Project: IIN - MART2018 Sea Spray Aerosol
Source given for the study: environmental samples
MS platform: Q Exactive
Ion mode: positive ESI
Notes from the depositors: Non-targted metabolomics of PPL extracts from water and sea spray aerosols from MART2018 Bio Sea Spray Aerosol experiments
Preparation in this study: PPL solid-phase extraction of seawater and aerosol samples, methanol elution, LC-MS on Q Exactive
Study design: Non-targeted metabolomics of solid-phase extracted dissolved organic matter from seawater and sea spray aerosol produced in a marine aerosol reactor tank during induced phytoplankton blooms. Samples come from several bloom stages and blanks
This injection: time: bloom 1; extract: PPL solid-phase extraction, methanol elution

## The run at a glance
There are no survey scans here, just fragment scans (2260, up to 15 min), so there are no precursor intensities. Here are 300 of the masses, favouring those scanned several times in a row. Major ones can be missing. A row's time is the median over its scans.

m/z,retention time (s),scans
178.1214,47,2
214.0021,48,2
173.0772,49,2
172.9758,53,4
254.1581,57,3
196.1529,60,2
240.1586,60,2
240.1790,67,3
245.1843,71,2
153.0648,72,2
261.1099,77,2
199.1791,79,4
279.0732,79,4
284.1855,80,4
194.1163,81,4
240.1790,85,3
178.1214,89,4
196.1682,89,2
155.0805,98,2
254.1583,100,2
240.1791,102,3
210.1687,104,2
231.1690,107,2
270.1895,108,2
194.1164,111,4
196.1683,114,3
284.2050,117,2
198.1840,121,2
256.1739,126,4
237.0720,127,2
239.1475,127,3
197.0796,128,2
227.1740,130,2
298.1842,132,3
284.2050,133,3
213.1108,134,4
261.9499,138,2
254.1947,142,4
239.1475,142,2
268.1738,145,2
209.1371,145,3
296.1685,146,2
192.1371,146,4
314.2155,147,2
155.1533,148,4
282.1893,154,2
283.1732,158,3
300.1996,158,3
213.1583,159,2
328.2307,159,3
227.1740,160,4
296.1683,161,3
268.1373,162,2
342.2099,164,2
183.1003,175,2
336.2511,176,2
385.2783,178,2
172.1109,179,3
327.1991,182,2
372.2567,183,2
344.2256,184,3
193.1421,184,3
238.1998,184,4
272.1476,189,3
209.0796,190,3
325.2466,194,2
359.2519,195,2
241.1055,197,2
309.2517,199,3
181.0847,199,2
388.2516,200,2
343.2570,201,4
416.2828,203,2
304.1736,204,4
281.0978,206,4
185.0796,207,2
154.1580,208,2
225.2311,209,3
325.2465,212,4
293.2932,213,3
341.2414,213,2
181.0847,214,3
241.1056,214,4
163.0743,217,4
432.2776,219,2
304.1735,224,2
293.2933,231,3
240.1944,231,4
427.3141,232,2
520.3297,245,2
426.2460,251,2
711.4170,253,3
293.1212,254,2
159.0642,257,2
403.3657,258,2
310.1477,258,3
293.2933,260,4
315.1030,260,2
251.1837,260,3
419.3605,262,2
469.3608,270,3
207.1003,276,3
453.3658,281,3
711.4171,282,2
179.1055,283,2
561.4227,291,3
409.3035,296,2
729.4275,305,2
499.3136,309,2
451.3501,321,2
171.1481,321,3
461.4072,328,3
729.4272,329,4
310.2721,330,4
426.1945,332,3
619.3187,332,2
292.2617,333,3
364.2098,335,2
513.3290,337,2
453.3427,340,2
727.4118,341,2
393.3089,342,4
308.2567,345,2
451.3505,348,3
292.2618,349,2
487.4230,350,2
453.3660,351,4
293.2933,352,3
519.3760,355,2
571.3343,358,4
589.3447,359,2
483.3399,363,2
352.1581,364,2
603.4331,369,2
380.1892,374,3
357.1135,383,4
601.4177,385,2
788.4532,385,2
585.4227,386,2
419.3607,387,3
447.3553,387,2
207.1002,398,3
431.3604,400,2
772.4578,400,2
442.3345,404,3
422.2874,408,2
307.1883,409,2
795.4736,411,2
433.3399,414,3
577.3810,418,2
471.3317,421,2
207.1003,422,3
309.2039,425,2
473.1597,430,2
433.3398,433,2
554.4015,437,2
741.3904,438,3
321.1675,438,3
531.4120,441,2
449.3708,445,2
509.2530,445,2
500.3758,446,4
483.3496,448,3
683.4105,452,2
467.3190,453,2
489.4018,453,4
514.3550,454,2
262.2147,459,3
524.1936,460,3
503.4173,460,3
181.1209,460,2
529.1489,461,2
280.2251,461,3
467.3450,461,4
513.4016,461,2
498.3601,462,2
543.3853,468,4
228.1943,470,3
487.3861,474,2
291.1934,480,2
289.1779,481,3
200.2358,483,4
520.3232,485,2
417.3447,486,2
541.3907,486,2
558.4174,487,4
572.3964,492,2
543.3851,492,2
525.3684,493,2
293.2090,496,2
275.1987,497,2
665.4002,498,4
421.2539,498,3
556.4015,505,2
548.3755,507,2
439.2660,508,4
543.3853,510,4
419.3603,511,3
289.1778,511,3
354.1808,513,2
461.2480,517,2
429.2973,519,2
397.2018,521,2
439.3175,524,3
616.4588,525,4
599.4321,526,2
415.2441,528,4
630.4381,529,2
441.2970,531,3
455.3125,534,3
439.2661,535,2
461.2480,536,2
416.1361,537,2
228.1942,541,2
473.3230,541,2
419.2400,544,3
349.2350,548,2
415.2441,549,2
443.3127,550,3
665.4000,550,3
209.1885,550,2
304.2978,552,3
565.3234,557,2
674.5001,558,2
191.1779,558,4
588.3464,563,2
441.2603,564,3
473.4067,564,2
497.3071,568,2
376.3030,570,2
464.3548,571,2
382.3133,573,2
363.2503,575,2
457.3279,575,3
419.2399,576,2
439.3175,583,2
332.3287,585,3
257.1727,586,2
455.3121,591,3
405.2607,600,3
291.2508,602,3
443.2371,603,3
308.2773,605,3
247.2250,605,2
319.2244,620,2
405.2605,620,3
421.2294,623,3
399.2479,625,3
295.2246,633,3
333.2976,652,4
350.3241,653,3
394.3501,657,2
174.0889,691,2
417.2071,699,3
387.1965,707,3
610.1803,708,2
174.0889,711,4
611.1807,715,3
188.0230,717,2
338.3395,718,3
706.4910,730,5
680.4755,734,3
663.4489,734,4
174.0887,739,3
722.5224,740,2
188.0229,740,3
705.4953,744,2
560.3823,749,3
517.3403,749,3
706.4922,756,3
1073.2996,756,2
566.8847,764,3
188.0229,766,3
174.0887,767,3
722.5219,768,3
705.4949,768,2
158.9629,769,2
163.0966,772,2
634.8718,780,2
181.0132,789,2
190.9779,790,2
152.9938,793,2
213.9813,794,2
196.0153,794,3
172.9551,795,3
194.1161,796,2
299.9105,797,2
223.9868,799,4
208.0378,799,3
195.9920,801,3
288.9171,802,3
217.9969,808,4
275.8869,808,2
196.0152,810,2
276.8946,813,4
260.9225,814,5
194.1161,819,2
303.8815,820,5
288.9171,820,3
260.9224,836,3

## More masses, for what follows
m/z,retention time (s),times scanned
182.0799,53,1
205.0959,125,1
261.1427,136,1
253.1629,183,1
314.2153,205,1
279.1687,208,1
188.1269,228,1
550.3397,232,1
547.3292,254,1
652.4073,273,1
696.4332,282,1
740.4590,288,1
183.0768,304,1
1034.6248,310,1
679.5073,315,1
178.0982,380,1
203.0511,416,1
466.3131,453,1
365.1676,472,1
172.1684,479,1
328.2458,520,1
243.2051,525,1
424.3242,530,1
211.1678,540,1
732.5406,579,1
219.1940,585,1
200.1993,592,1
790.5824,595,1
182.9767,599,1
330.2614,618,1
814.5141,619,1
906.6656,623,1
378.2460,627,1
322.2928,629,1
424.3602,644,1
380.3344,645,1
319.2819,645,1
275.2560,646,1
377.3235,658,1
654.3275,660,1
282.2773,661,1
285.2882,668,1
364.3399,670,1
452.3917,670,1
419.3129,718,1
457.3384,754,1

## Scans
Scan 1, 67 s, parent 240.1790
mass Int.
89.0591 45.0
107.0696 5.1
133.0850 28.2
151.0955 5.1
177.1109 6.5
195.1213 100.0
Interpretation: [M+NH4]+ of C10H22O5, probably 3,6,9,12-Tetraoxatetradecan-1-ol, CCOCCOCCOCCOCCO. Likely class: Organooxygen compounds.
Assigned peaks:
  89.0591 C4H9O2+
  107.0696 C4H11O3+
  151.0955 C6H15O4+ (loss of C4H11NO)
  177.1109 C8H17O4+
  195.1213 C8H19O5+ (loss of C2H7N)
Possible structures for C10H22O5 [M+NH4]+ (probability):
  73% 3,6,9,12-Tetraoxatetradecan-1-ol, CCOCCOCCOCCOCCO
  27% none of these

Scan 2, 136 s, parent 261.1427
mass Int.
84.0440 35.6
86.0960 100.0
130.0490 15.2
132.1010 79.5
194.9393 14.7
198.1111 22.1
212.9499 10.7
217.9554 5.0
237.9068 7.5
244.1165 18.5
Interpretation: C11H20N2O5, seen as [M+H]+. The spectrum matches gamma-Glutamylleucine, OC(=O)C(N)CCC(=O)NC(CC(C)C)C(=O)O (MSI level 2). A positional isomer or stereoisomer could give the same spectrum. Belongs to Organic acids and derivatives > Carboxylic acids and derivatives.
Assigned peaks:
  84.0440 C4H6NO+
  86.0960 C5H12N+
  130.0490 C5H8NO3+
  132.1010 C6H14NO2+
  198.1111 C10H16NO3+ (loss of CH5NO2)
  244.1165 C11H18NO5+ (loss of NH3)

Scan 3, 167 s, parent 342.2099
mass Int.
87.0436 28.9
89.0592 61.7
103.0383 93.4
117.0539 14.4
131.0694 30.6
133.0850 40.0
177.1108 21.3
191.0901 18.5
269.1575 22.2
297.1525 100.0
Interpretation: [M+NH4]+ of C14H28O8; a weak lead is CCOC(=O)COCCOCCOCCOCCOCCO or something close to it.
Assigned peaks:
  87.0436 C4H7O2+
  89.0592 C4H9O2+
  103.0383 C4H7O3+
  117.0539 C5H9O3+
  131.0694 C6H11O3+
  133.0850 C6H13O3+
  177.1108 C8H17O4+
  269.1575 C11H25O7+ (loss of C3H7NO)
  297.1525 C12H25O8+ (loss of C2H7N)
Possible structures for C14H28O8 [M+NH4]+ (probability):
  42% CCOC(=O)COCCOCCOCCOCCOCCO
  58% none of these

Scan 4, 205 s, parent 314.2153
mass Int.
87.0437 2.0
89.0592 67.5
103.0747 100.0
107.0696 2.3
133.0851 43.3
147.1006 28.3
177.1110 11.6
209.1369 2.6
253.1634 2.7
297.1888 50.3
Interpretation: [M+NH4]+ of C13H28O7, probably hexaethylene glycol monomethyl ether, COCCOCCOCCOCCOCCOCCO. Likely class: Organooxygen compounds.
Assigned peaks:
  89.0592 C4H9O2+
  103.0747 C5H11O2+
  133.0851 C6H13O3+
  147.1006 C7H15O3+
  297.1888 C13H29O7+ (loss of NH3)
Possible structures for C13H28O7 [M+NH4]+ (probability):
  80% hexaethylene glycol monomethyl ether, COCCOCCOCCOCCOCCOCCO
  20% none of these

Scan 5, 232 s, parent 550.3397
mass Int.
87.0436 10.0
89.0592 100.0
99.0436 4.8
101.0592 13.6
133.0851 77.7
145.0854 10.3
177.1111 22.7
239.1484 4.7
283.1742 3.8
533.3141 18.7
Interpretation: [M+NH4]+ of C23H48O13; a weak lead is OCCOCCOCCOCC(COCCOCCO)(COCCOCCO)COCCOCCO or something close to it.
Assigned peaks:
  87.0436 C4H7O2+
  89.0592 C4H9O2+
  99.0436 C5H7O2+
  101.0592 C5H9O2+
  133.0851 C6H13O3+
  145.0854 C7H13O3+
  177.1111 C8H17O4+
  533.3141 C23H49O13+ (loss of NH3)

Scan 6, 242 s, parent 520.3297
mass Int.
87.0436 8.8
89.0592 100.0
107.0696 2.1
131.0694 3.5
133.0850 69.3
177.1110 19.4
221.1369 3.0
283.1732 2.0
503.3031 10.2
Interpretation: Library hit: undecaethylene glycol; C22H46O12; [M+NH4]+; C(COCCOCCOCCOCCO)OCCOCCOCCOCCOCCOCCO. Class: Organic oxygen compounds / Organooxygen compounds.
Assigned peaks:
  87.0436 C4H7O2+
  89.0592 C4H9O2+
  131.0694 C6H11O3+
  133.0850 C6H13O3+
  177.1110 C8H17O4+
  221.1369 C10H21O5+
  503.3031 C22H47O12+ (loss of NH3)

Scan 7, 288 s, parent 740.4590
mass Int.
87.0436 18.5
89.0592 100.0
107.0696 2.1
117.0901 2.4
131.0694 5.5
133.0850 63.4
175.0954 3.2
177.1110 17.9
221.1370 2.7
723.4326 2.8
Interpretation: [M+NH4]+ of C32H66O17, probably HO-PEG16-OH, OCCOCCOCCOCCOCCOCCOCCOCCOCCOCCOCCOCCOCCOCCOCCOCCO. Likely class: Organooxygen compounds.
Assigned peaks:
  87.0436 C4H7O2+
  89.0592 C4H9O2+
  131.0694 C6H11O3+
  133.0850 C6H13O3+
  177.1110 C8H17O4+
Possible structures for C32H66O17 [M+NH4]+ (probability):
  84% HO-PEG16-OH, OCCOCCOCCOCCOCCOCCOCCOCCOCCOCCOCCOCCOCCOCCOCCOCCO
  16% none of these

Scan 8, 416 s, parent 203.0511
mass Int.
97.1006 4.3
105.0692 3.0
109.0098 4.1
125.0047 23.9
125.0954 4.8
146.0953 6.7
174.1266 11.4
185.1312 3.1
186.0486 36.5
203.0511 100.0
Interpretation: [M+H]+ of C12H10OS; a weak lead is Diphenylsulfoxide, [O-][S+](c1ccccc1)c1ccccc1 or something close to it.
Assigned peaks:
  105.0692 C8H9+ (loss of C4H2OS)
  109.0098 C6H5S+ (loss of C6H6O)
  125.0047 C6H5OS+ (loss of C6H6)
  186.0486 C12H10S+•
  203.0511 precursor
Possible structures for C12H10OS [M+H]+ (probability):
  40% Diphenylsulfoxide, [O-][S+](c1ccccc1)c1ccccc1
  3% C=[S+]([O-])(C1=C=CC=C1)c1ccccc1 (in silico)
  57% none of these

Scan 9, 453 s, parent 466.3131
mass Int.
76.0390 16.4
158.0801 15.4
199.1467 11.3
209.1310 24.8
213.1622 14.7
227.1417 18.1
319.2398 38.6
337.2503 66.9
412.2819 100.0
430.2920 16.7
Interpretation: Putatively glycocholic acid (C26H43NO6, [M+H]+): C1C(O)C2C(CC(O)C3(C)C(C(C)CCC(=O)NCC(=O)O)CCC23)C2(C)CCC(O)CC12. Belongs to Lipids and lipid-like molecules / Steroids and steroid derivatives.
Assigned peaks:
  76.0390 C2H6NO2+
  158.0801 C7H12NO3+
  199.1467 C15H19+
  209.1310 C16H17+
  213.1622 C16H21+
  227.1417 C16H19O+
  319.2398 C24H31+
  337.2503 C24H33O+
  412.2819 C26H38NO3+ (loss of 3 H2O)
  430.2920 C26H40NO4+ (loss of 2 H2O)

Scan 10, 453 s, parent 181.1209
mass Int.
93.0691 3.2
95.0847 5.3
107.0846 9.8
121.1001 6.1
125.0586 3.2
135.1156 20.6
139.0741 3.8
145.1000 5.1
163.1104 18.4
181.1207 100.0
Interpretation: Neutral formula C11H16O2 ([M+H]+); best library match Dihydroactinidiolide, SMILES CC1(C)CCCC2(C)OC(=O)C=C12. (Benzofurans).
Assigned peaks:
  93.0691 C7H9+ (loss of C4H8O2)
  95.0847 C7H11+ (loss of C4H6O2)
  107.0846 C8H11+ (loss of C3H6O2)
  121.1001 C9H13+ (loss of C2H4O2)
  125.0586 C7H9O2+ (loss of C4H8)
  135.1156 C10H15+ (loss of CH2O2)
  139.0741 C8H11O2+ (loss of C3H6)
  145.1000 C11H13+ (loss of 2 H2O)
  163.1104 C11H15O+ (loss of H2O)
  181.1207 precursor

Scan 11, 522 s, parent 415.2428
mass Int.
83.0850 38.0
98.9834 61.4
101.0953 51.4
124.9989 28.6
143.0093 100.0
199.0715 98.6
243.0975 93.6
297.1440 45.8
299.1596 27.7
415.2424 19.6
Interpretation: Level 3: C18H39O8P | [M+H]+ | C(CC)COCCOP(=O)(OCCOCCCC)OCCOCCC(C)O or isomer.
Assigned peaks:
  83.0850 C6H11+
  98.9834 H4O4P+
  101.0953 C6H13O+
  124.9989 C2H6O4P+
  143.0093 C2H8O5P+
  199.0715 C6H16O5P+
  243.0975 C8H20O6P+
  297.1440 C12H26O6P+
  299.1596 C12H28O6P+
  415.2424 precursor

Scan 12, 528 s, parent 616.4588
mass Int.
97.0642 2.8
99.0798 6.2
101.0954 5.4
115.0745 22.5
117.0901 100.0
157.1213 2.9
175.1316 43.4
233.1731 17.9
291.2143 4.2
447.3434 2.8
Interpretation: PPG (10), CC(O)COC(C)COC(C)COC(C)COC(C)COC(C)COC(C)COC(C)COC(C)COC(C)CO or a close isomer (C30H62O11, [M+NH4]+). Likely class: Organooxygen compounds.
Assigned peaks:
  99.0798 C6H11O+
  101.0954 C6H13O+
  115.0745 C6H11O2+
  117.0901 C6H13O2+
  175.1316 C9H19O3+
  233.1731 C12H25O4+
  291.2143 C15H31O5+
Possible structures for C30H62O11 [M+NH4]+ (probability):
  48% PPG (10), CC(O)COC(C)COC(C)COC(C)COC(C)COC(C)COC(C)COC(C)COC(C)COC(C)CO
  10% CC(O)COC(C)COC(C)COC(C)COC(C)COCC(C)OCC(C)OCC(C)OCC(C)OCC(C)O
  42% none of these

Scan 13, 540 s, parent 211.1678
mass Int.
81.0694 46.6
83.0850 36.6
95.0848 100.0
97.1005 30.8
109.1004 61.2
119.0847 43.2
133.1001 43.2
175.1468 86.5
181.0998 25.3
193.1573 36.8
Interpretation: Likely the lipid FA 13:1;O (C13H24O3, [M+H-H2O]+).
Assigned peaks:
  81.0694 C6H9+
  83.0850 C6H11+
  95.0848 C7H11+
  97.1005 C7H13+
  109.1004 C8H13+
  133.1001 C10H13+
  175.1468 C13H19+ (loss of 2 H2O)
  193.1573 C13H21O+ (loss of H2O)

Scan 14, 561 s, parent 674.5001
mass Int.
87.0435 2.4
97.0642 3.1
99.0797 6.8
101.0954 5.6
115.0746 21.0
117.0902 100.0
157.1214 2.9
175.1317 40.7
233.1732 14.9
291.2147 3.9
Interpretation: [M+NH4]+ of C33H68O12, probably PPG (11), CC(O)COC(C)COC(C)COC(C)COC(C)COC(C)COC(C)COC(C)COC(C)COC(C)COC(C)CO. Likely class: Organooxygen compounds.
Assigned peaks:
  99.0797 C6H11O+
  101.0954 C6H13O+
  115.0746 C6H11O2+
  117.0902 C6H13O2+
  175.1317 C9H19O3+
  233.1732 C12H25O4+
Possible structures for C33H68O12 [M+NH4]+ (probability):
  71% PPG (11), CC(O)COC(C)COC(C)COC(C)COC(C)COC(C)COC(C)COC(C)COC(C)COC(C)COC(C)CO
  29% none of these

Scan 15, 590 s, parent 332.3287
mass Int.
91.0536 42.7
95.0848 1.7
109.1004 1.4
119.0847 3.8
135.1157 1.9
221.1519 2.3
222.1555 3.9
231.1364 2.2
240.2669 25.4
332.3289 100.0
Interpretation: Benzyl-dimethyl-tetradecylammonium, CCCCCCCCCCCCCC[N+](C)(C)Cc1ccccc1 or a close isomer (C23H42N, [M]+).
Assigned peaks:
  91.0536 C7H7+
  95.0848 C7H11+
  119.0847 C9H11+
  135.1157 C10H15+
  240.2669 C16H34N+ (loss of C7H8)
  332.3289 precursor

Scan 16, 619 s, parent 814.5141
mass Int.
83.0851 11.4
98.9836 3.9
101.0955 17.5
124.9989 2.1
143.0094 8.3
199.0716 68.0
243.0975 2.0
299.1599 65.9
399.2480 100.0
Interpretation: [2M+NH4]+ of C18H39O7P, probably Tri(butoxyethyl)phosphate, CCCCOCCOP(=O)(OCCOCCCC)OCCOCCCC. Another ion of the same compound would help confirm this.
Assigned peaks:
  83.0851 C6H11+
  101.0955 C6H13O+
  143.0094 C2H8O5P+
  199.0716 C6H16O5P+
  299.1599 C12H28O6P+
  399.2480 C18H40O7P+

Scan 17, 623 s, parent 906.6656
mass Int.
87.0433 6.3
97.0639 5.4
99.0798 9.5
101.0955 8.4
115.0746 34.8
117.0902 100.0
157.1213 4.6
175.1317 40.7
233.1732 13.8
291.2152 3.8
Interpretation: [M+NH4]+ of C45H92O16, probably CC(O)COC(C)COC(C)COC(C)COC(C)COC(C)COC(C)COC(C)COC(C)COC(C)COC(C)COC(C)COC(C)COC(C)COC(C)CO. Likely class: Organooxygen compounds.
Assigned peaks:
  87.0433 C4H7O2+
  97.0639 C6H9O+
  99.0798 C6H11O+
  101.0955 C6H13O+
  115.0746 C6H11O2+
  117.0902 C6H13O2+
  157.1213 C9H17O2+
  175.1317 C9H19O3+
  233.1732 C12H25O4+
Possible structures for C45H92O16 [M+NH4]+ (probability):
  77% CC(O)COC(C)COC(C)COC(C)COC(C)COC(C)COC(C)COC(C)COC(C)COC(C)COC(C)COC(C)COC(C)COC(C)COC(C)CO
  23% none of these

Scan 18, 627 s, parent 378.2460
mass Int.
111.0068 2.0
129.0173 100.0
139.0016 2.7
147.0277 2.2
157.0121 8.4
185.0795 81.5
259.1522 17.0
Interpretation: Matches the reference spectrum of Tributyl citrate. Formula C18H32O7, ion [M+NH4]+, structure C(C)CCOC(=O)CC(O)(CC(=O)OCCCC)C(=O)OCCCC.
Assigned peaks:
  111.0068 C5H3O3+
  129.0173 C5H5O4+
  157.0121 C6H5O5+
  185.0795 C9H13O4+
  259.1522 C13H23O5+

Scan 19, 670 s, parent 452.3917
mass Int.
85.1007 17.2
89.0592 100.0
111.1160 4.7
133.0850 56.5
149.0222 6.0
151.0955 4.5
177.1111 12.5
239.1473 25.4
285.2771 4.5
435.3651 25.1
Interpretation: [M+NH4]+ of C24H50O6; a weak lead is CCCCCCCCCCCCCCOCCOCCOCCOCCOCCO or something close to it.
Assigned peaks:
  85.1007 C6H13+
  111.1160 C8H15+
  151.0955 C6H15O4+
  239.1473 C10H23O6+
  435.3651 C24H51O6+ (loss of NH3)

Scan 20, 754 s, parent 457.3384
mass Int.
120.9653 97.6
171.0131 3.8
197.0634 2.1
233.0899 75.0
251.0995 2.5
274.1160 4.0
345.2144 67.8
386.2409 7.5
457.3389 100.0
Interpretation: [M+Na]+ of C24H51O4P, probably Tris(2-ethylhexyl)phosphate, CCCCC(CC)COP(=O)(OCC(CC)CCCC)OCC(CC)CCCC. Likely class: Organic phosphoric acids and derivatives.
Assigned peaks:
  233.0899 C8H19NaO4P+
  345.2144 C16H35NaO4P+
  457.3389 precursor
Possible structures for C24H51O4P [M+Na]+ (probability):
  84% Tris(2-ethylhexyl)phosphate, CCCCC(CC)COP(=O)(OCC(CC)CCCC)OCC(CC)CCCC
  5% trioctyl phosphate, CCCCCCCCOP(=O)(OCCCCCCCC)OCCCCCCCC
  11% none of these

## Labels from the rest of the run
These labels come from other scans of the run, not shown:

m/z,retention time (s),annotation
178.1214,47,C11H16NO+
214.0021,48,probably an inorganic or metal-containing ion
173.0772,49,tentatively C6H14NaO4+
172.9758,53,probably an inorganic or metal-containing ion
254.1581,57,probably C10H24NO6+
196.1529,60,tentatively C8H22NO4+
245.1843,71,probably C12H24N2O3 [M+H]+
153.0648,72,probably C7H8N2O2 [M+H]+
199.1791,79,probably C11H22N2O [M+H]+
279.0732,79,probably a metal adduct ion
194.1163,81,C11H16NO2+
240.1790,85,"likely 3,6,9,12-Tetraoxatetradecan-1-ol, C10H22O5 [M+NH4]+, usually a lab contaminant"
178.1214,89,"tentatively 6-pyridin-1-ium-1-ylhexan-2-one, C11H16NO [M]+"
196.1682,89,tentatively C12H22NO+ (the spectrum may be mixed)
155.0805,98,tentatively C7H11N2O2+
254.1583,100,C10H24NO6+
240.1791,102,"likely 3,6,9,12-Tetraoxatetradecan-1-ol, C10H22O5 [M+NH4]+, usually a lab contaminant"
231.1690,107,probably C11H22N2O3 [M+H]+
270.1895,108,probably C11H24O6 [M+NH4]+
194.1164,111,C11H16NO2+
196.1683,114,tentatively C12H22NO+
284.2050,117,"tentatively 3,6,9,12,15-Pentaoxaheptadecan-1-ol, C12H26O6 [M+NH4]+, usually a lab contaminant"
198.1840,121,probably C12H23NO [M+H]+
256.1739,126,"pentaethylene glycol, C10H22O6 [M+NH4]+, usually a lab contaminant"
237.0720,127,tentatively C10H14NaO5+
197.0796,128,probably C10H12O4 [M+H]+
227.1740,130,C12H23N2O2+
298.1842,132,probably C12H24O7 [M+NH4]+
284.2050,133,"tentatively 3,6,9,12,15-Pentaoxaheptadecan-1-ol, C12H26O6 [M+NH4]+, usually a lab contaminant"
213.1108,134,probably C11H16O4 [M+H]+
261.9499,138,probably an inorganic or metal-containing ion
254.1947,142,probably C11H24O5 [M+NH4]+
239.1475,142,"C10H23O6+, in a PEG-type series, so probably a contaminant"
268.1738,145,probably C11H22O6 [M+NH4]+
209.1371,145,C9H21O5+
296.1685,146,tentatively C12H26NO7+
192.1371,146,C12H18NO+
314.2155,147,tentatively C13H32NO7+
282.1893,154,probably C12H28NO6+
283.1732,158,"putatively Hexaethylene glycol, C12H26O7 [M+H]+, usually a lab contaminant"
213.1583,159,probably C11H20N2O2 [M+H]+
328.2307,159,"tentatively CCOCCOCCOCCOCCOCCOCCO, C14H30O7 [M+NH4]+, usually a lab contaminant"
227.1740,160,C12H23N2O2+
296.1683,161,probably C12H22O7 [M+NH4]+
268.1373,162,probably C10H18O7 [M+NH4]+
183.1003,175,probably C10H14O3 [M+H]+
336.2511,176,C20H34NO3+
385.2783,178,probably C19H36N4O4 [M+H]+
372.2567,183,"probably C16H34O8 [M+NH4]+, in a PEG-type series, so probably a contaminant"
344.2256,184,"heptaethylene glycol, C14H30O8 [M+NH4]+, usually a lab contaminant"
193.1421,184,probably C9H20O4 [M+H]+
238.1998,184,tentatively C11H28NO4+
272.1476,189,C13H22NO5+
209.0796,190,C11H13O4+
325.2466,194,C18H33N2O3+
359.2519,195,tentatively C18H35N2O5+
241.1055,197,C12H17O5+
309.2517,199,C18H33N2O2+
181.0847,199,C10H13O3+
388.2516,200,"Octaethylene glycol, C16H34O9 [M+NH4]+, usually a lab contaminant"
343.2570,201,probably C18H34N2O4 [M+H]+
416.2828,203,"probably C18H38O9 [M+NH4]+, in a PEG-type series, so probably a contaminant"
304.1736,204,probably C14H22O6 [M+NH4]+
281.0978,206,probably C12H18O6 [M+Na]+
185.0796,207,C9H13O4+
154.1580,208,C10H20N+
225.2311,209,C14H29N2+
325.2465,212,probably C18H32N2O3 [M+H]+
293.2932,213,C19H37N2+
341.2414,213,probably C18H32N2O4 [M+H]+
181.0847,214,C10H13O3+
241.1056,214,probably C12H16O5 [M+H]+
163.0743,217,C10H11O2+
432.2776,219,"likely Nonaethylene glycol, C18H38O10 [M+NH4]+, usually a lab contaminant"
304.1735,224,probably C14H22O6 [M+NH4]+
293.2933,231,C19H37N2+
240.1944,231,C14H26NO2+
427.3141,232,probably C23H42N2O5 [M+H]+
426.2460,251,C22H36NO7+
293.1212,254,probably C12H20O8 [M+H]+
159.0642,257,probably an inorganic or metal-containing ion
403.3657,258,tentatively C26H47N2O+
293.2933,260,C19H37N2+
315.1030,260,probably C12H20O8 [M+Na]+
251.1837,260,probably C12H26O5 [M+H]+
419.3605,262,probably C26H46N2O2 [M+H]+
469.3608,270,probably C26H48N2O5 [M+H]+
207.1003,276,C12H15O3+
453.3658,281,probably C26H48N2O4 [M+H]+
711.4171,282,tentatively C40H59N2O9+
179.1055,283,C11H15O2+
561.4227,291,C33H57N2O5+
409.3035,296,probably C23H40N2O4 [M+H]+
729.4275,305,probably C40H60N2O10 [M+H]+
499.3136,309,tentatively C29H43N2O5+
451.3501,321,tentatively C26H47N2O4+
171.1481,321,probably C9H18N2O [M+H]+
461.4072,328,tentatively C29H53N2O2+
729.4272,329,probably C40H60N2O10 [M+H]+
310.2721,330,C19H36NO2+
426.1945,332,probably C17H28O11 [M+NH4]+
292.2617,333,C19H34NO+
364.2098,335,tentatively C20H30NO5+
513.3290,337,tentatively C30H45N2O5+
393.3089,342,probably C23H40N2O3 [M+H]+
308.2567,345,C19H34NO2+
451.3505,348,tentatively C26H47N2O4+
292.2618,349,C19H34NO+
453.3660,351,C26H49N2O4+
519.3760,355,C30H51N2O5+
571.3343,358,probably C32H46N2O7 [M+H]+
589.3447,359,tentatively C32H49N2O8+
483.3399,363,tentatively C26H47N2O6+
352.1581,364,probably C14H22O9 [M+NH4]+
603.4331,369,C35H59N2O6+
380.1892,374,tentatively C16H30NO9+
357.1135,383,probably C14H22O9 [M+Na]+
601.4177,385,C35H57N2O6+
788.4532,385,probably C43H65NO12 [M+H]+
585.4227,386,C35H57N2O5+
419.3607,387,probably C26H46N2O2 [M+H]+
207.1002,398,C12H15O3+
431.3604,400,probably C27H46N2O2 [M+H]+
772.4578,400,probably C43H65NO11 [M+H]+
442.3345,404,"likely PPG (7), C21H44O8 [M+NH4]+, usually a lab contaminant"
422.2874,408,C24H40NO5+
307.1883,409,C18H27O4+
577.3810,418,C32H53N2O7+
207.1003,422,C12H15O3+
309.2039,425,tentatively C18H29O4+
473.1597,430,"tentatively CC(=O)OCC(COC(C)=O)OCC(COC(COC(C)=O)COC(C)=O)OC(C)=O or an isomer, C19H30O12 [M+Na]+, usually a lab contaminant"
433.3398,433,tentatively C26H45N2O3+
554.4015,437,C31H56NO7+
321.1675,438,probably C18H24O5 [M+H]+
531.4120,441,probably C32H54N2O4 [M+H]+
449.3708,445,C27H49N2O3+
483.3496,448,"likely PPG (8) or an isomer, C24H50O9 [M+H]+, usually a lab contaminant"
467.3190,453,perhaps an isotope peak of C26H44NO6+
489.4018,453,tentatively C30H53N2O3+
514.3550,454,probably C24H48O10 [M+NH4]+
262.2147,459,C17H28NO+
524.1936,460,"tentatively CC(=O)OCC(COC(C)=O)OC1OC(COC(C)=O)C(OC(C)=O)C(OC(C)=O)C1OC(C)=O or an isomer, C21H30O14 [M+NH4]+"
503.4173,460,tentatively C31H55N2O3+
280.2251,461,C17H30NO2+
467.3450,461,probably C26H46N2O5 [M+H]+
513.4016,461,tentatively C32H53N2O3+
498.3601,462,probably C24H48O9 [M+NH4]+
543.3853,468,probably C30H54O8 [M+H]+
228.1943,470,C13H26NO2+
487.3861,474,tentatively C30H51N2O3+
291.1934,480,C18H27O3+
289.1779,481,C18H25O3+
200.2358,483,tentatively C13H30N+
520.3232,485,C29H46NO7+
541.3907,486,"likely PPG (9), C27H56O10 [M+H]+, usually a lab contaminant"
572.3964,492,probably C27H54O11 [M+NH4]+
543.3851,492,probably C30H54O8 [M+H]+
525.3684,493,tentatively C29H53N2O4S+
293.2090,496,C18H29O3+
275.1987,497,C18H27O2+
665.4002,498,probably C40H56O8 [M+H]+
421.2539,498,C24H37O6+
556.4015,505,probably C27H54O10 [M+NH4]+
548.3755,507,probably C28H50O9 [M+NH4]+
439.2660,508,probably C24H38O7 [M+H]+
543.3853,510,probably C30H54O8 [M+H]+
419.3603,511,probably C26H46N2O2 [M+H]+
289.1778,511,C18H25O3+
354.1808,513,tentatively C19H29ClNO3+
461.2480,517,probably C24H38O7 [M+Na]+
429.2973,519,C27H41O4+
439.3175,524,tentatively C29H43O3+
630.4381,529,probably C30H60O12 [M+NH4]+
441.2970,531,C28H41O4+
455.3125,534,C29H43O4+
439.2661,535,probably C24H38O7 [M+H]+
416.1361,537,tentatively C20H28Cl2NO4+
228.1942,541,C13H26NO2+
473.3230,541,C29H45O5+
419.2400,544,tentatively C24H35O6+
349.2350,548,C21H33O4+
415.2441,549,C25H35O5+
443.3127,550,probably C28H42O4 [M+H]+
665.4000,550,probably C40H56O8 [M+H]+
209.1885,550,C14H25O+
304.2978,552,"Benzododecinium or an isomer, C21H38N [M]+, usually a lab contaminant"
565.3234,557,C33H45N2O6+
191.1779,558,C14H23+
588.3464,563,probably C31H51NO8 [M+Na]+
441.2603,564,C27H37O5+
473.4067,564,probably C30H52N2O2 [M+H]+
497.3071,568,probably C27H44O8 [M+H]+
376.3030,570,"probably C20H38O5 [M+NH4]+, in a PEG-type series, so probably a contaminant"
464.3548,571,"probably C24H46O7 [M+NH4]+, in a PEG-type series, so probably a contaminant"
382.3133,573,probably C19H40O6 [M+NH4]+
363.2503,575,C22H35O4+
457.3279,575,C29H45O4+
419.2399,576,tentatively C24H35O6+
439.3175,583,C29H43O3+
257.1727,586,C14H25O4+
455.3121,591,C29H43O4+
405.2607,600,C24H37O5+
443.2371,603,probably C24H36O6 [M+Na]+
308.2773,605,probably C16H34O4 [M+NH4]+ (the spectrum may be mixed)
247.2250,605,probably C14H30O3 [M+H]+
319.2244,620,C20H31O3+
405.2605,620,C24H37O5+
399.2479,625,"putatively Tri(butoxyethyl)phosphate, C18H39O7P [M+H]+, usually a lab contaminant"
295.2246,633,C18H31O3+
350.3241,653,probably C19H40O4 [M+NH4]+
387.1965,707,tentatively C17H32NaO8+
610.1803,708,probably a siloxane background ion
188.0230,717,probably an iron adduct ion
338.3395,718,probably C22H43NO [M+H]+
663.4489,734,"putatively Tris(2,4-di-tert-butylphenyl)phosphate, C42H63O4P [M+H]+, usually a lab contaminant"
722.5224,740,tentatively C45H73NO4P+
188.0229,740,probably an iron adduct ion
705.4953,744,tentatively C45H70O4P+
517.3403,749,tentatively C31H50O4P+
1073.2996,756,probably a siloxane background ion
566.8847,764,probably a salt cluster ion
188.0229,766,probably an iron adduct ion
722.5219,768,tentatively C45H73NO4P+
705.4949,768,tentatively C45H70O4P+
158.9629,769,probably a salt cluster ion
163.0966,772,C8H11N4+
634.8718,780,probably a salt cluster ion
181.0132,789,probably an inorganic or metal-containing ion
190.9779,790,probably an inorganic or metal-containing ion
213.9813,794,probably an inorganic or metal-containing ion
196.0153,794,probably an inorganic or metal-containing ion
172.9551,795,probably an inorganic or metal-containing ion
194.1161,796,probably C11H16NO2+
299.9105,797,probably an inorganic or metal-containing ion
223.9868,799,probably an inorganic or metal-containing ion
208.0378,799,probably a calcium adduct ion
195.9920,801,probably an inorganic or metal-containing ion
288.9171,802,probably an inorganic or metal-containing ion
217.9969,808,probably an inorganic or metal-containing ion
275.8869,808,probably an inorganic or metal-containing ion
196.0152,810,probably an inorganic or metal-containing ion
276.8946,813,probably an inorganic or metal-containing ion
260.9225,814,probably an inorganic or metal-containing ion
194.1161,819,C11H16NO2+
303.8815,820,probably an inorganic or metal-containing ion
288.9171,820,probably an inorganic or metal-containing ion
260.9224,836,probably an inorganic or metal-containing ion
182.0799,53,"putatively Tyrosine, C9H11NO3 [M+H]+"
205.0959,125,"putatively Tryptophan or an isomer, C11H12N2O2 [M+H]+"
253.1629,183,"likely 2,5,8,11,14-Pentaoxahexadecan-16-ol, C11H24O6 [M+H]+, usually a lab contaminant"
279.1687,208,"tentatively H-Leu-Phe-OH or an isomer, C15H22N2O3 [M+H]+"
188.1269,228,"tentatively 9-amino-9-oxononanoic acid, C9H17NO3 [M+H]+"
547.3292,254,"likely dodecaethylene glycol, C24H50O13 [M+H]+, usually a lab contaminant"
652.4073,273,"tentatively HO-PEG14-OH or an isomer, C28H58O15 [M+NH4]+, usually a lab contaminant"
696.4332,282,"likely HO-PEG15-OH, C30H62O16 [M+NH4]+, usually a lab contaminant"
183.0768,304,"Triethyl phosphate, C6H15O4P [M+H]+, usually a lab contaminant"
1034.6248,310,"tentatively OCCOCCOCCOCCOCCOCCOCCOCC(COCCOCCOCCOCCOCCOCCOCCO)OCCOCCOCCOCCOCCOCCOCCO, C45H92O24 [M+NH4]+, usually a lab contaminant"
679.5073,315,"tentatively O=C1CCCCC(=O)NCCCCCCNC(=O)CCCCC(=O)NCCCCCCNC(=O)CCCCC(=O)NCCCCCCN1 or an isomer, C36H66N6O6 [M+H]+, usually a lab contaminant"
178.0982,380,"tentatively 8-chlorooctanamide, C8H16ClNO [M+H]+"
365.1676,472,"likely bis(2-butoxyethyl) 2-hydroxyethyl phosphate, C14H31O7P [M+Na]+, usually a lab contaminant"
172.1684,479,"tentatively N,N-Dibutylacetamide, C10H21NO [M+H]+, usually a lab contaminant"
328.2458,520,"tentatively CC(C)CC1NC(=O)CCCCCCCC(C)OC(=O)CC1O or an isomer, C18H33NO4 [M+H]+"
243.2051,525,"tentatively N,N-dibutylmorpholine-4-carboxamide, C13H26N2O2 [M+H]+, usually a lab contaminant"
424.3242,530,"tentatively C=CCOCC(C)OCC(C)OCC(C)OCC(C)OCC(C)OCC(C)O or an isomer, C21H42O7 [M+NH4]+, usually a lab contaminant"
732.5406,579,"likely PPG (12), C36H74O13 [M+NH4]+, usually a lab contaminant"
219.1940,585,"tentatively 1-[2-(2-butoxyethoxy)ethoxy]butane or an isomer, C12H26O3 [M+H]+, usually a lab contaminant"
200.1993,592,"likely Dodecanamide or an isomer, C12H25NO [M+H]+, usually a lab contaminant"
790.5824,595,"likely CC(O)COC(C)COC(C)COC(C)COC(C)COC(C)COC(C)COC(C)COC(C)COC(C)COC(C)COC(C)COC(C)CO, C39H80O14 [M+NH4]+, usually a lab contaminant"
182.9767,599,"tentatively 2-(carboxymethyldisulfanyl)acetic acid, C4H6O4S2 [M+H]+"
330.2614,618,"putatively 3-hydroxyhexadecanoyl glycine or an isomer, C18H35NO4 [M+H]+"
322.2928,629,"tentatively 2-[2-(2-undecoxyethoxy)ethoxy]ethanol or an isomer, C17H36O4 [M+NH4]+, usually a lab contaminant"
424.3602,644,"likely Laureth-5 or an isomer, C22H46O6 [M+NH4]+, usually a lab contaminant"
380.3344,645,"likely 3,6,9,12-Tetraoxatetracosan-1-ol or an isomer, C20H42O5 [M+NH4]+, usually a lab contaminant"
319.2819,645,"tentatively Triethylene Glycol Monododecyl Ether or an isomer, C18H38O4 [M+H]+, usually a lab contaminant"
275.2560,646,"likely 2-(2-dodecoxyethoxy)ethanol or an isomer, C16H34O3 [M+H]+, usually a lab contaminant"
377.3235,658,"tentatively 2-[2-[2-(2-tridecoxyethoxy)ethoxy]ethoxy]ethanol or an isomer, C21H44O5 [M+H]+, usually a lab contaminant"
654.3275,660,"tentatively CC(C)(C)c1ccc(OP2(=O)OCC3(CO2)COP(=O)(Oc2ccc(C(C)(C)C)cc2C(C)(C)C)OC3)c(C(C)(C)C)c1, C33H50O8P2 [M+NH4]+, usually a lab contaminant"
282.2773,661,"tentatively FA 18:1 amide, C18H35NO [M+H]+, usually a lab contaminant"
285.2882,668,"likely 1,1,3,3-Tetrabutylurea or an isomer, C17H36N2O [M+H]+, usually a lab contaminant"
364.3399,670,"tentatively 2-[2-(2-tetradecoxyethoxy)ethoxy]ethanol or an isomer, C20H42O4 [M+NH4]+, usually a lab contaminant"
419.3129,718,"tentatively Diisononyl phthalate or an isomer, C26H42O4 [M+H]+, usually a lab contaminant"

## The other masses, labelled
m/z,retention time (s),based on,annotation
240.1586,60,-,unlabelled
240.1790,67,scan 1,"likely 3,6,9,12-Tetraoxatetradecan-1-ol, C10H22O5 [M+NH4]+, usually a lab contaminant"
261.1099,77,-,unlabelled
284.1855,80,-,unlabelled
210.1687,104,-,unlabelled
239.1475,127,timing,"probably [M+H]+ of the molecule that gives 256.1739 (pentaethylene glycol), usually a lab contaminant"
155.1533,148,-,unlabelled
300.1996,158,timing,"probably [M+NH4]+ of the molecule that gives 283.1732 (putatively Hexaethylene glycol), usually a lab contaminant"
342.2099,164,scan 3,"tentatively CCOC(=O)COCCOCCOCCOCCOCCO or an isomer, C14H28O8 [M+NH4]+, usually a lab contaminant"
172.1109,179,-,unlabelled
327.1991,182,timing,"probably [M+H]+ of the molecule that gives 344.2256 (heptaethylene glycol), usually a lab contaminant"
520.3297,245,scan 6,"putatively undecaethylene glycol, C22H46O12 [M+NH4]+, usually a lab contaminant"
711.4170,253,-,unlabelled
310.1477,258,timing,probably [M+NH4]+ of the molecule that gives 293.1212 (C12H20O8)
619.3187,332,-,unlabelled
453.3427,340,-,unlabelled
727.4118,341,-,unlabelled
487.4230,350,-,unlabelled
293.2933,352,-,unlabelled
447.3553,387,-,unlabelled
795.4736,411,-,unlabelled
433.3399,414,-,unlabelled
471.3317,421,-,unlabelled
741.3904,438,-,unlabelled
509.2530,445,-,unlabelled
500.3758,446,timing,"probably [M+NH4]+ of the molecule that gives 483.3496 (likely PPG (8) or an isomer), usually a lab contaminant"
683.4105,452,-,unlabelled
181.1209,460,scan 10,"putatively Dihydroactinidiolide, C11H16O2 [M+H]+"
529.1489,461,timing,probably [M+Na]+ of the molecule that gives 524.1936 (C21H30O14)
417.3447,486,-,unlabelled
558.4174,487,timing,"probably [M+NH4]+ of the molecule that gives 541.3907 (likely PPG (9)), usually a lab contaminant"
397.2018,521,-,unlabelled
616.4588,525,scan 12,"PPG (10) or an isomer, C30H62O11 [M+NH4]+, usually a lab contaminant"
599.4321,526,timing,"probably [M+H]+ of the molecule that gives 616.4588 (PPG (10) or an isomer), usually a lab contaminant"
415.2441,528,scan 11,"tentatively CCCCOCCOP(=O)(OCCOCCCC)OCCOCCC(C)O or an isomer, C18H39O8P [M+H]+, usually a lab contaminant"
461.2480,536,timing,probably [M+Na]+ of the molecule that gives 439.2661 (C24H38O7)
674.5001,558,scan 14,"likely PPG (11), C33H68O12 [M+NH4]+, usually a lab contaminant"
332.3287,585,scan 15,"Benzyl-dimethyl-tetradecylammonium or an isomer, C23H42N [M]+, usually a lab contaminant"
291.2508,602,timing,probably [M+H]+ of the molecule that gives 308.2773 (C16H34O4)
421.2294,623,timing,"probably [M+Na]+ of the molecule that gives 399.2479 (putatively Tri(butoxyethyl)phosphate), usually a lab contaminant"
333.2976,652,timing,probably [M+H]+ of the molecule that gives 350.3241 (C19H40O4)
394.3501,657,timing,"probably [M+NH4]+ of the molecule that gives 377.3235 (C21H44O5), usually a lab contaminant"
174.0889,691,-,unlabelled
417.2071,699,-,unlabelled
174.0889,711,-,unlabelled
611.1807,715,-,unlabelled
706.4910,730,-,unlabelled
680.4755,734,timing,"probably [M+NH4]+ of the molecule that gives 663.4489 (putatively Tris(2,4-di-tert-butylphenyl)phosphate), usually a lab contaminant"
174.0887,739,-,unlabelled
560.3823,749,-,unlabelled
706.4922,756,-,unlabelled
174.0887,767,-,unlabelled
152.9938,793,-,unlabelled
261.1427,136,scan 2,"putatively gamma-Glutamylleucine or an isomer, C11H20N2O5 [M+H]+"
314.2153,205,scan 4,"likely hexaethylene glycol monomethyl ether, C13H28O7 [M+NH4]+, usually a lab contaminant"
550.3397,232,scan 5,"tentatively OCCOCCOCCOCC(COCCOCCO)(COCCOCCO)COCCOCCO or an isomer, C23H48O13 [M+NH4]+, usually a lab contaminant"
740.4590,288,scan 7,"likely HO-PEG16-OH, C32H66O17 [M+NH4]+, usually a lab contaminant"
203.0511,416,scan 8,"tentatively Diphenylsulfoxide or an isomer, C12H10OS [M+H]+, usually a lab contaminant"
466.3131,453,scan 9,"putatively glycocholic acid, C26H43NO6 [M+H]+"
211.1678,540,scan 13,"likely FA 13:1;O, C13H24O3 [M+H-H2O]+"
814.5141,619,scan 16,"likely Tri(butoxyethyl)phosphate, C18H39O7P [2M+NH4]+, usually a lab contaminant"
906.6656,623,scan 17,"likely CC(O)COC(C)COC(C)COC(C)COC(C)COC(C)COC(C)COC(C)COC(C)COC(C)COC(C)COC(C)COC(C)COC(C)COC(C)CO, C45H92O16 [M+NH4]+, usually a lab contaminant"
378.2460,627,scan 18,"putatively Tributyl citrate, C18H32O7 [M+NH4]+, usually a lab contaminant"
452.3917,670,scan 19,"tentatively CCCCCCCCCCCCCCOCCOCCOCCOCCOCCO or an isomer, C24H50O6 [M+NH4]+, usually a lab contaminant"
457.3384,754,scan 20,"likely Tris(2-ethylhexyl)phosphate, C24H51O4P [M+Na]+, usually a lab contaminant"

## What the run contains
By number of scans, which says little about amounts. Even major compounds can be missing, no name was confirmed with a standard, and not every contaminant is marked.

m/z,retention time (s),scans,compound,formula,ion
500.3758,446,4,"likely PPG (8) or an isomer, usually a lab contaminant",C24H50O9,probably [M+NH4]+
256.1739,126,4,"pentaethylene glycol, usually a lab contaminant",C10H22O6,[M+NH4]+
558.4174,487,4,"likely PPG (9), usually a lab contaminant",C27H56O10,probably [M+NH4]+
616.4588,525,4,"PPG (10) or an isomer, usually a lab contaminant",C30H62O11,[M+NH4]+
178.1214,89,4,tentatively 6-pyridin-1-ium-1-ylhexan-2-one,C11H16NO,[M]+
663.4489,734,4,"putatively Tris(2,4-di-tert-butylphenyl)phosphate, usually a lab contaminant",C42H63O4P,[M+H]+
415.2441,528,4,"tentatively CCCCOCCOP(=O)(OCCOCCCC)OCCOCCC(C)O or an isomer, usually a lab contaminant",C18H39O8P,[M+H]+
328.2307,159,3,"tentatively CCOCCOCCOCCOCCOCCOCCO, usually a lab contaminant",C14H30O7,[M+NH4]+
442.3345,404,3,"likely PPG (7), usually a lab contaminant",C21H44O8,[M+NH4]+
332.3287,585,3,"Benzyl-dimethyl-tetradecylammonium or an isomer, usually a lab contaminant",C23H42N,[M]+
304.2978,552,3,"Benzododecinium or an isomer, usually a lab contaminant",C21H38N,[M]+
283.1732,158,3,"putatively Hexaethylene glycol, usually a lab contaminant",C12H26O7,[M+H]+
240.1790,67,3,"likely 3,6,9,12-Tetraoxatetradecan-1-ol, usually a lab contaminant",C10H22O5,[M+NH4]+
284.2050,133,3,"tentatively 3,6,9,12,15-Pentaoxaheptadecan-1-ol, usually a lab contaminant",C12H26O6,[M+NH4]+
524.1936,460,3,tentatively CC(=O)OCC(COC(C)=O)OC1OC(COC(C)=O)C(OC(C)=O)C(OC(C)=O)C1OC(C)=O or an isomer,C21H30O14,[M+NH4]+
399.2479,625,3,"putatively Tri(butoxyethyl)phosphate, usually a lab contaminant",C18H39O7P,[M+H]+
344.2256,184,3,"heptaethylene glycol, usually a lab contaminant",C14H30O8,[M+NH4]+
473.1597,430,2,"tentatively CC(=O)OCC(COC(C)=O)OCC(COC(COC(C)=O)COC(C)=O)OC(C)=O or an isomer, usually a lab contaminant",C19H30O12,[M+Na]+
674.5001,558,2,"likely PPG (11), usually a lab contaminant",C33H68O12,[M+NH4]+
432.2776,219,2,"likely Nonaethylene glycol, usually a lab contaminant",C18H38O10,[M+NH4]+
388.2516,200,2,"Octaethylene glycol, usually a lab contaminant",C16H34O9,[M+NH4]+
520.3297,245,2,"putatively undecaethylene glycol, usually a lab contaminant",C22H46O12,[M+NH4]+
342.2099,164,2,"tentatively CCOC(=O)COCCOCCOCCOCCOCCO or an isomer, usually a lab contaminant",C14H28O8,[M+NH4]+
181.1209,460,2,putatively Dihydroactinidiolide,C11H16O2,[M+H]+
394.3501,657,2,"tentatively 2-[2-[2-(2-tridecoxyethoxy)ethoxy]ethoxy]ethanol or an isomer, usually a lab contaminant",C21H44O5,probably [M+NH4]+
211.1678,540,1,likely FA 13:1;O,C13H24O3,[M+H-H2O]+
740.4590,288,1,"likely HO-PEG16-OH, usually a lab contaminant",C32H66O17,[M+NH4]+
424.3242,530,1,"tentatively C=CCOCC(C)OCC(C)OCC(C)OCC(C)OCC(C)OCC(C)O or an isomer, usually a lab contaminant",C21H42O7,[M+NH4]+
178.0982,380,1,tentatively 8-chlorooctanamide,C8H16ClNO,[M+H]+
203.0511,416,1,"tentatively Diphenylsulfoxide or an isomer, usually a lab contaminant",C12H10OS,[M+H]+
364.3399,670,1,"tentatively 2-[2-(2-tetradecoxyethoxy)ethoxy]ethanol or an isomer, usually a lab contaminant",C20H42O4,[M+NH4]+
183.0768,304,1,"Triethyl phosphate, usually a lab contaminant",C6H15O4P,[M+H]+
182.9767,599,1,tentatively 2-(carboxymethyldisulfanyl)acetic acid,C4H6O4S2,[M+H]+
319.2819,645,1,"tentatively Triethylene Glycol Monododecyl Ether or an isomer, usually a lab contaminant",C18H38O4,[M+H]+
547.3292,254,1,"likely dodecaethylene glycol, usually a lab contaminant",C24H50O13,[M+H]+
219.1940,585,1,"tentatively 1-[2-(2-butoxyethoxy)ethoxy]butane or an isomer, usually a lab contaminant",C12H26O3,[M+H]+
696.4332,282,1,"likely HO-PEG15-OH, usually a lab contaminant",C30H62O16,[M+NH4]+
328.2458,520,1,tentatively CC(C)CC1NC(=O)CCCCCCCC(C)OC(=O)CC1O or an isomer,C18H33NO4,[M+H]+
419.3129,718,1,"tentatively Diisononyl phthalate or an isomer, usually a lab contaminant",C26H42O4,[M+H]+
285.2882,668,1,"likely 1,1,3,3-Tetrabutylurea or an isomer, usually a lab contaminant",C17H36N2O,[M+H]+
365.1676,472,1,"likely bis(2-butoxyethyl) 2-hydroxyethyl phosphate, usually a lab contaminant",C14H31O7P,[M+Na]+
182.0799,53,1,putatively Tyrosine,C9H11NO3,[M+H]+
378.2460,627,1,"putatively Tributyl citrate, usually a lab contaminant",C18H32O7,[M+NH4]+
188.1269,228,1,tentatively 9-amino-9-oxononanoic acid,C9H17NO3,[M+H]+
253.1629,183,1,"likely 2,5,8,11,14-Pentaoxahexadecan-16-ol, usually a lab contaminant",C11H24O6,[M+H]+
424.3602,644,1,"likely Laureth-5 or an isomer, usually a lab contaminant",C22H46O6,[M+NH4]+
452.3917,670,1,"tentatively CCCCCCCCCCCCCCOCCOCCOCCOCCOCCO or an isomer, usually a lab contaminant",C24H50O6,[M+NH4]+
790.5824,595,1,"likely CC(O)COC(C)COC(C)COC(C)COC(C)COC(C)COC(C)COC(C)COC(C)COC(C)COC(C)COC(C)COC(C)CO, usually a lab contaminant",C39H80O14,[M+NH4]+
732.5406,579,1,"likely PPG (12), usually a lab contaminant",C36H74O13,[M+NH4]+
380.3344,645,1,"likely 3,6,9,12-Tetraoxatetracosan-1-ol or an isomer, usually a lab contaminant",C20H42O5,[M+NH4]+
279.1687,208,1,tentatively H-Leu-Phe-OH or an isomer,C15H22N2O3,[M+H]+
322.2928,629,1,"tentatively 2-[2-(2-undecoxyethoxy)ethoxy]ethanol or an isomer, usually a lab contaminant",C17H36O4,[M+NH4]+
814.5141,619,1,"likely Tri(butoxyethyl)phosphate, usually a lab contaminant",C18H39O7P,[2M+NH4]+
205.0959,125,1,putatively Tryptophan or an isomer,C11H12N2O2,[M+H]+
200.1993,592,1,"likely Dodecanamide or an isomer, usually a lab contaminant",C12H25NO,[M+H]+
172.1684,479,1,"tentatively N,N-Dibutylacetamide, usually a lab contaminant",C10H21NO,[M+H]+
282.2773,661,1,"tentatively FA 18:1 amide, usually a lab contaminant",C18H35NO,[M+H]+
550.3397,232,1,"tentatively OCCOCCOCCOCC(COCCOCCO)(COCCOCCO)COCCOCCO or an isomer, usually a lab contaminant",C23H48O13,[M+NH4]+
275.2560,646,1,"likely 2-(2-dodecoxyethoxy)ethanol or an isomer, usually a lab contaminant",C16H34O3,[M+H]+
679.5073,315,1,"tentatively O=C1CCCCC(=O)NCCCCCCNC(=O)CCCCC(=O)NCCCCCCNC(=O)CCCCC(=O)NCCCCCCN1 or an isomer, usually a lab contaminant",C36H66N6O6,[M+H]+
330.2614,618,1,putatively 3-hydroxyhexadecanoyl glycine or an isomer,C18H35NO4,[M+H]+
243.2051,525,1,"tentatively N,N-dibutylmorpholine-4-carboxamide, usually a lab contaminant",C13H26N2O2,[M+H]+
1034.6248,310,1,"tentatively OCCOCCOCCOCCOCCOCCOCCOCC(COCCOCCOCCOCCOCCOCCOCCO)OCCOCCOCCOCCOCCOCCOCCO, usually a lab contaminant",C45H92O24,[M+NH4]+
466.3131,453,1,putatively glycocholic acid,C26H43NO6,[M+H]+
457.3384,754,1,"likely Tris(2-ethylhexyl)phosphate, usually a lab contaminant",C24H51O4P,[M+Na]+
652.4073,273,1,"tentatively HO-PEG14-OH or an isomer, usually a lab contaminant",C28H58O15,[M+NH4]+
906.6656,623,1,"likely CC(O)COC(C)COC(C)COC(C)COC(C)COC(C)COC(C)COC(C)COC(C)COC(C)COC(C)COC(C)COC(C)COC(C)COC(C)CO, usually a lab contaminant",C45H92O16,[M+NH4]+
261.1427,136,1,putatively gamma-Glutamylleucine or an isomer,C11H20N2O5,[M+H]+
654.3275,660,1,"tentatively CC(C)(C)c1ccc(OP2(=O)OCC3(CO2)COP(=O)(Oc2ccc(C(C)(C)C)cc2C(C)(C)C)OC3)c(C(C)(C)C)c1, usually a lab contaminant",C33H50O8P2,[M+NH4]+
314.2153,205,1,"likely hexaethylene glycol monomethyl ether, usually a lab contaminant",C13H28O7,[M+NH4]+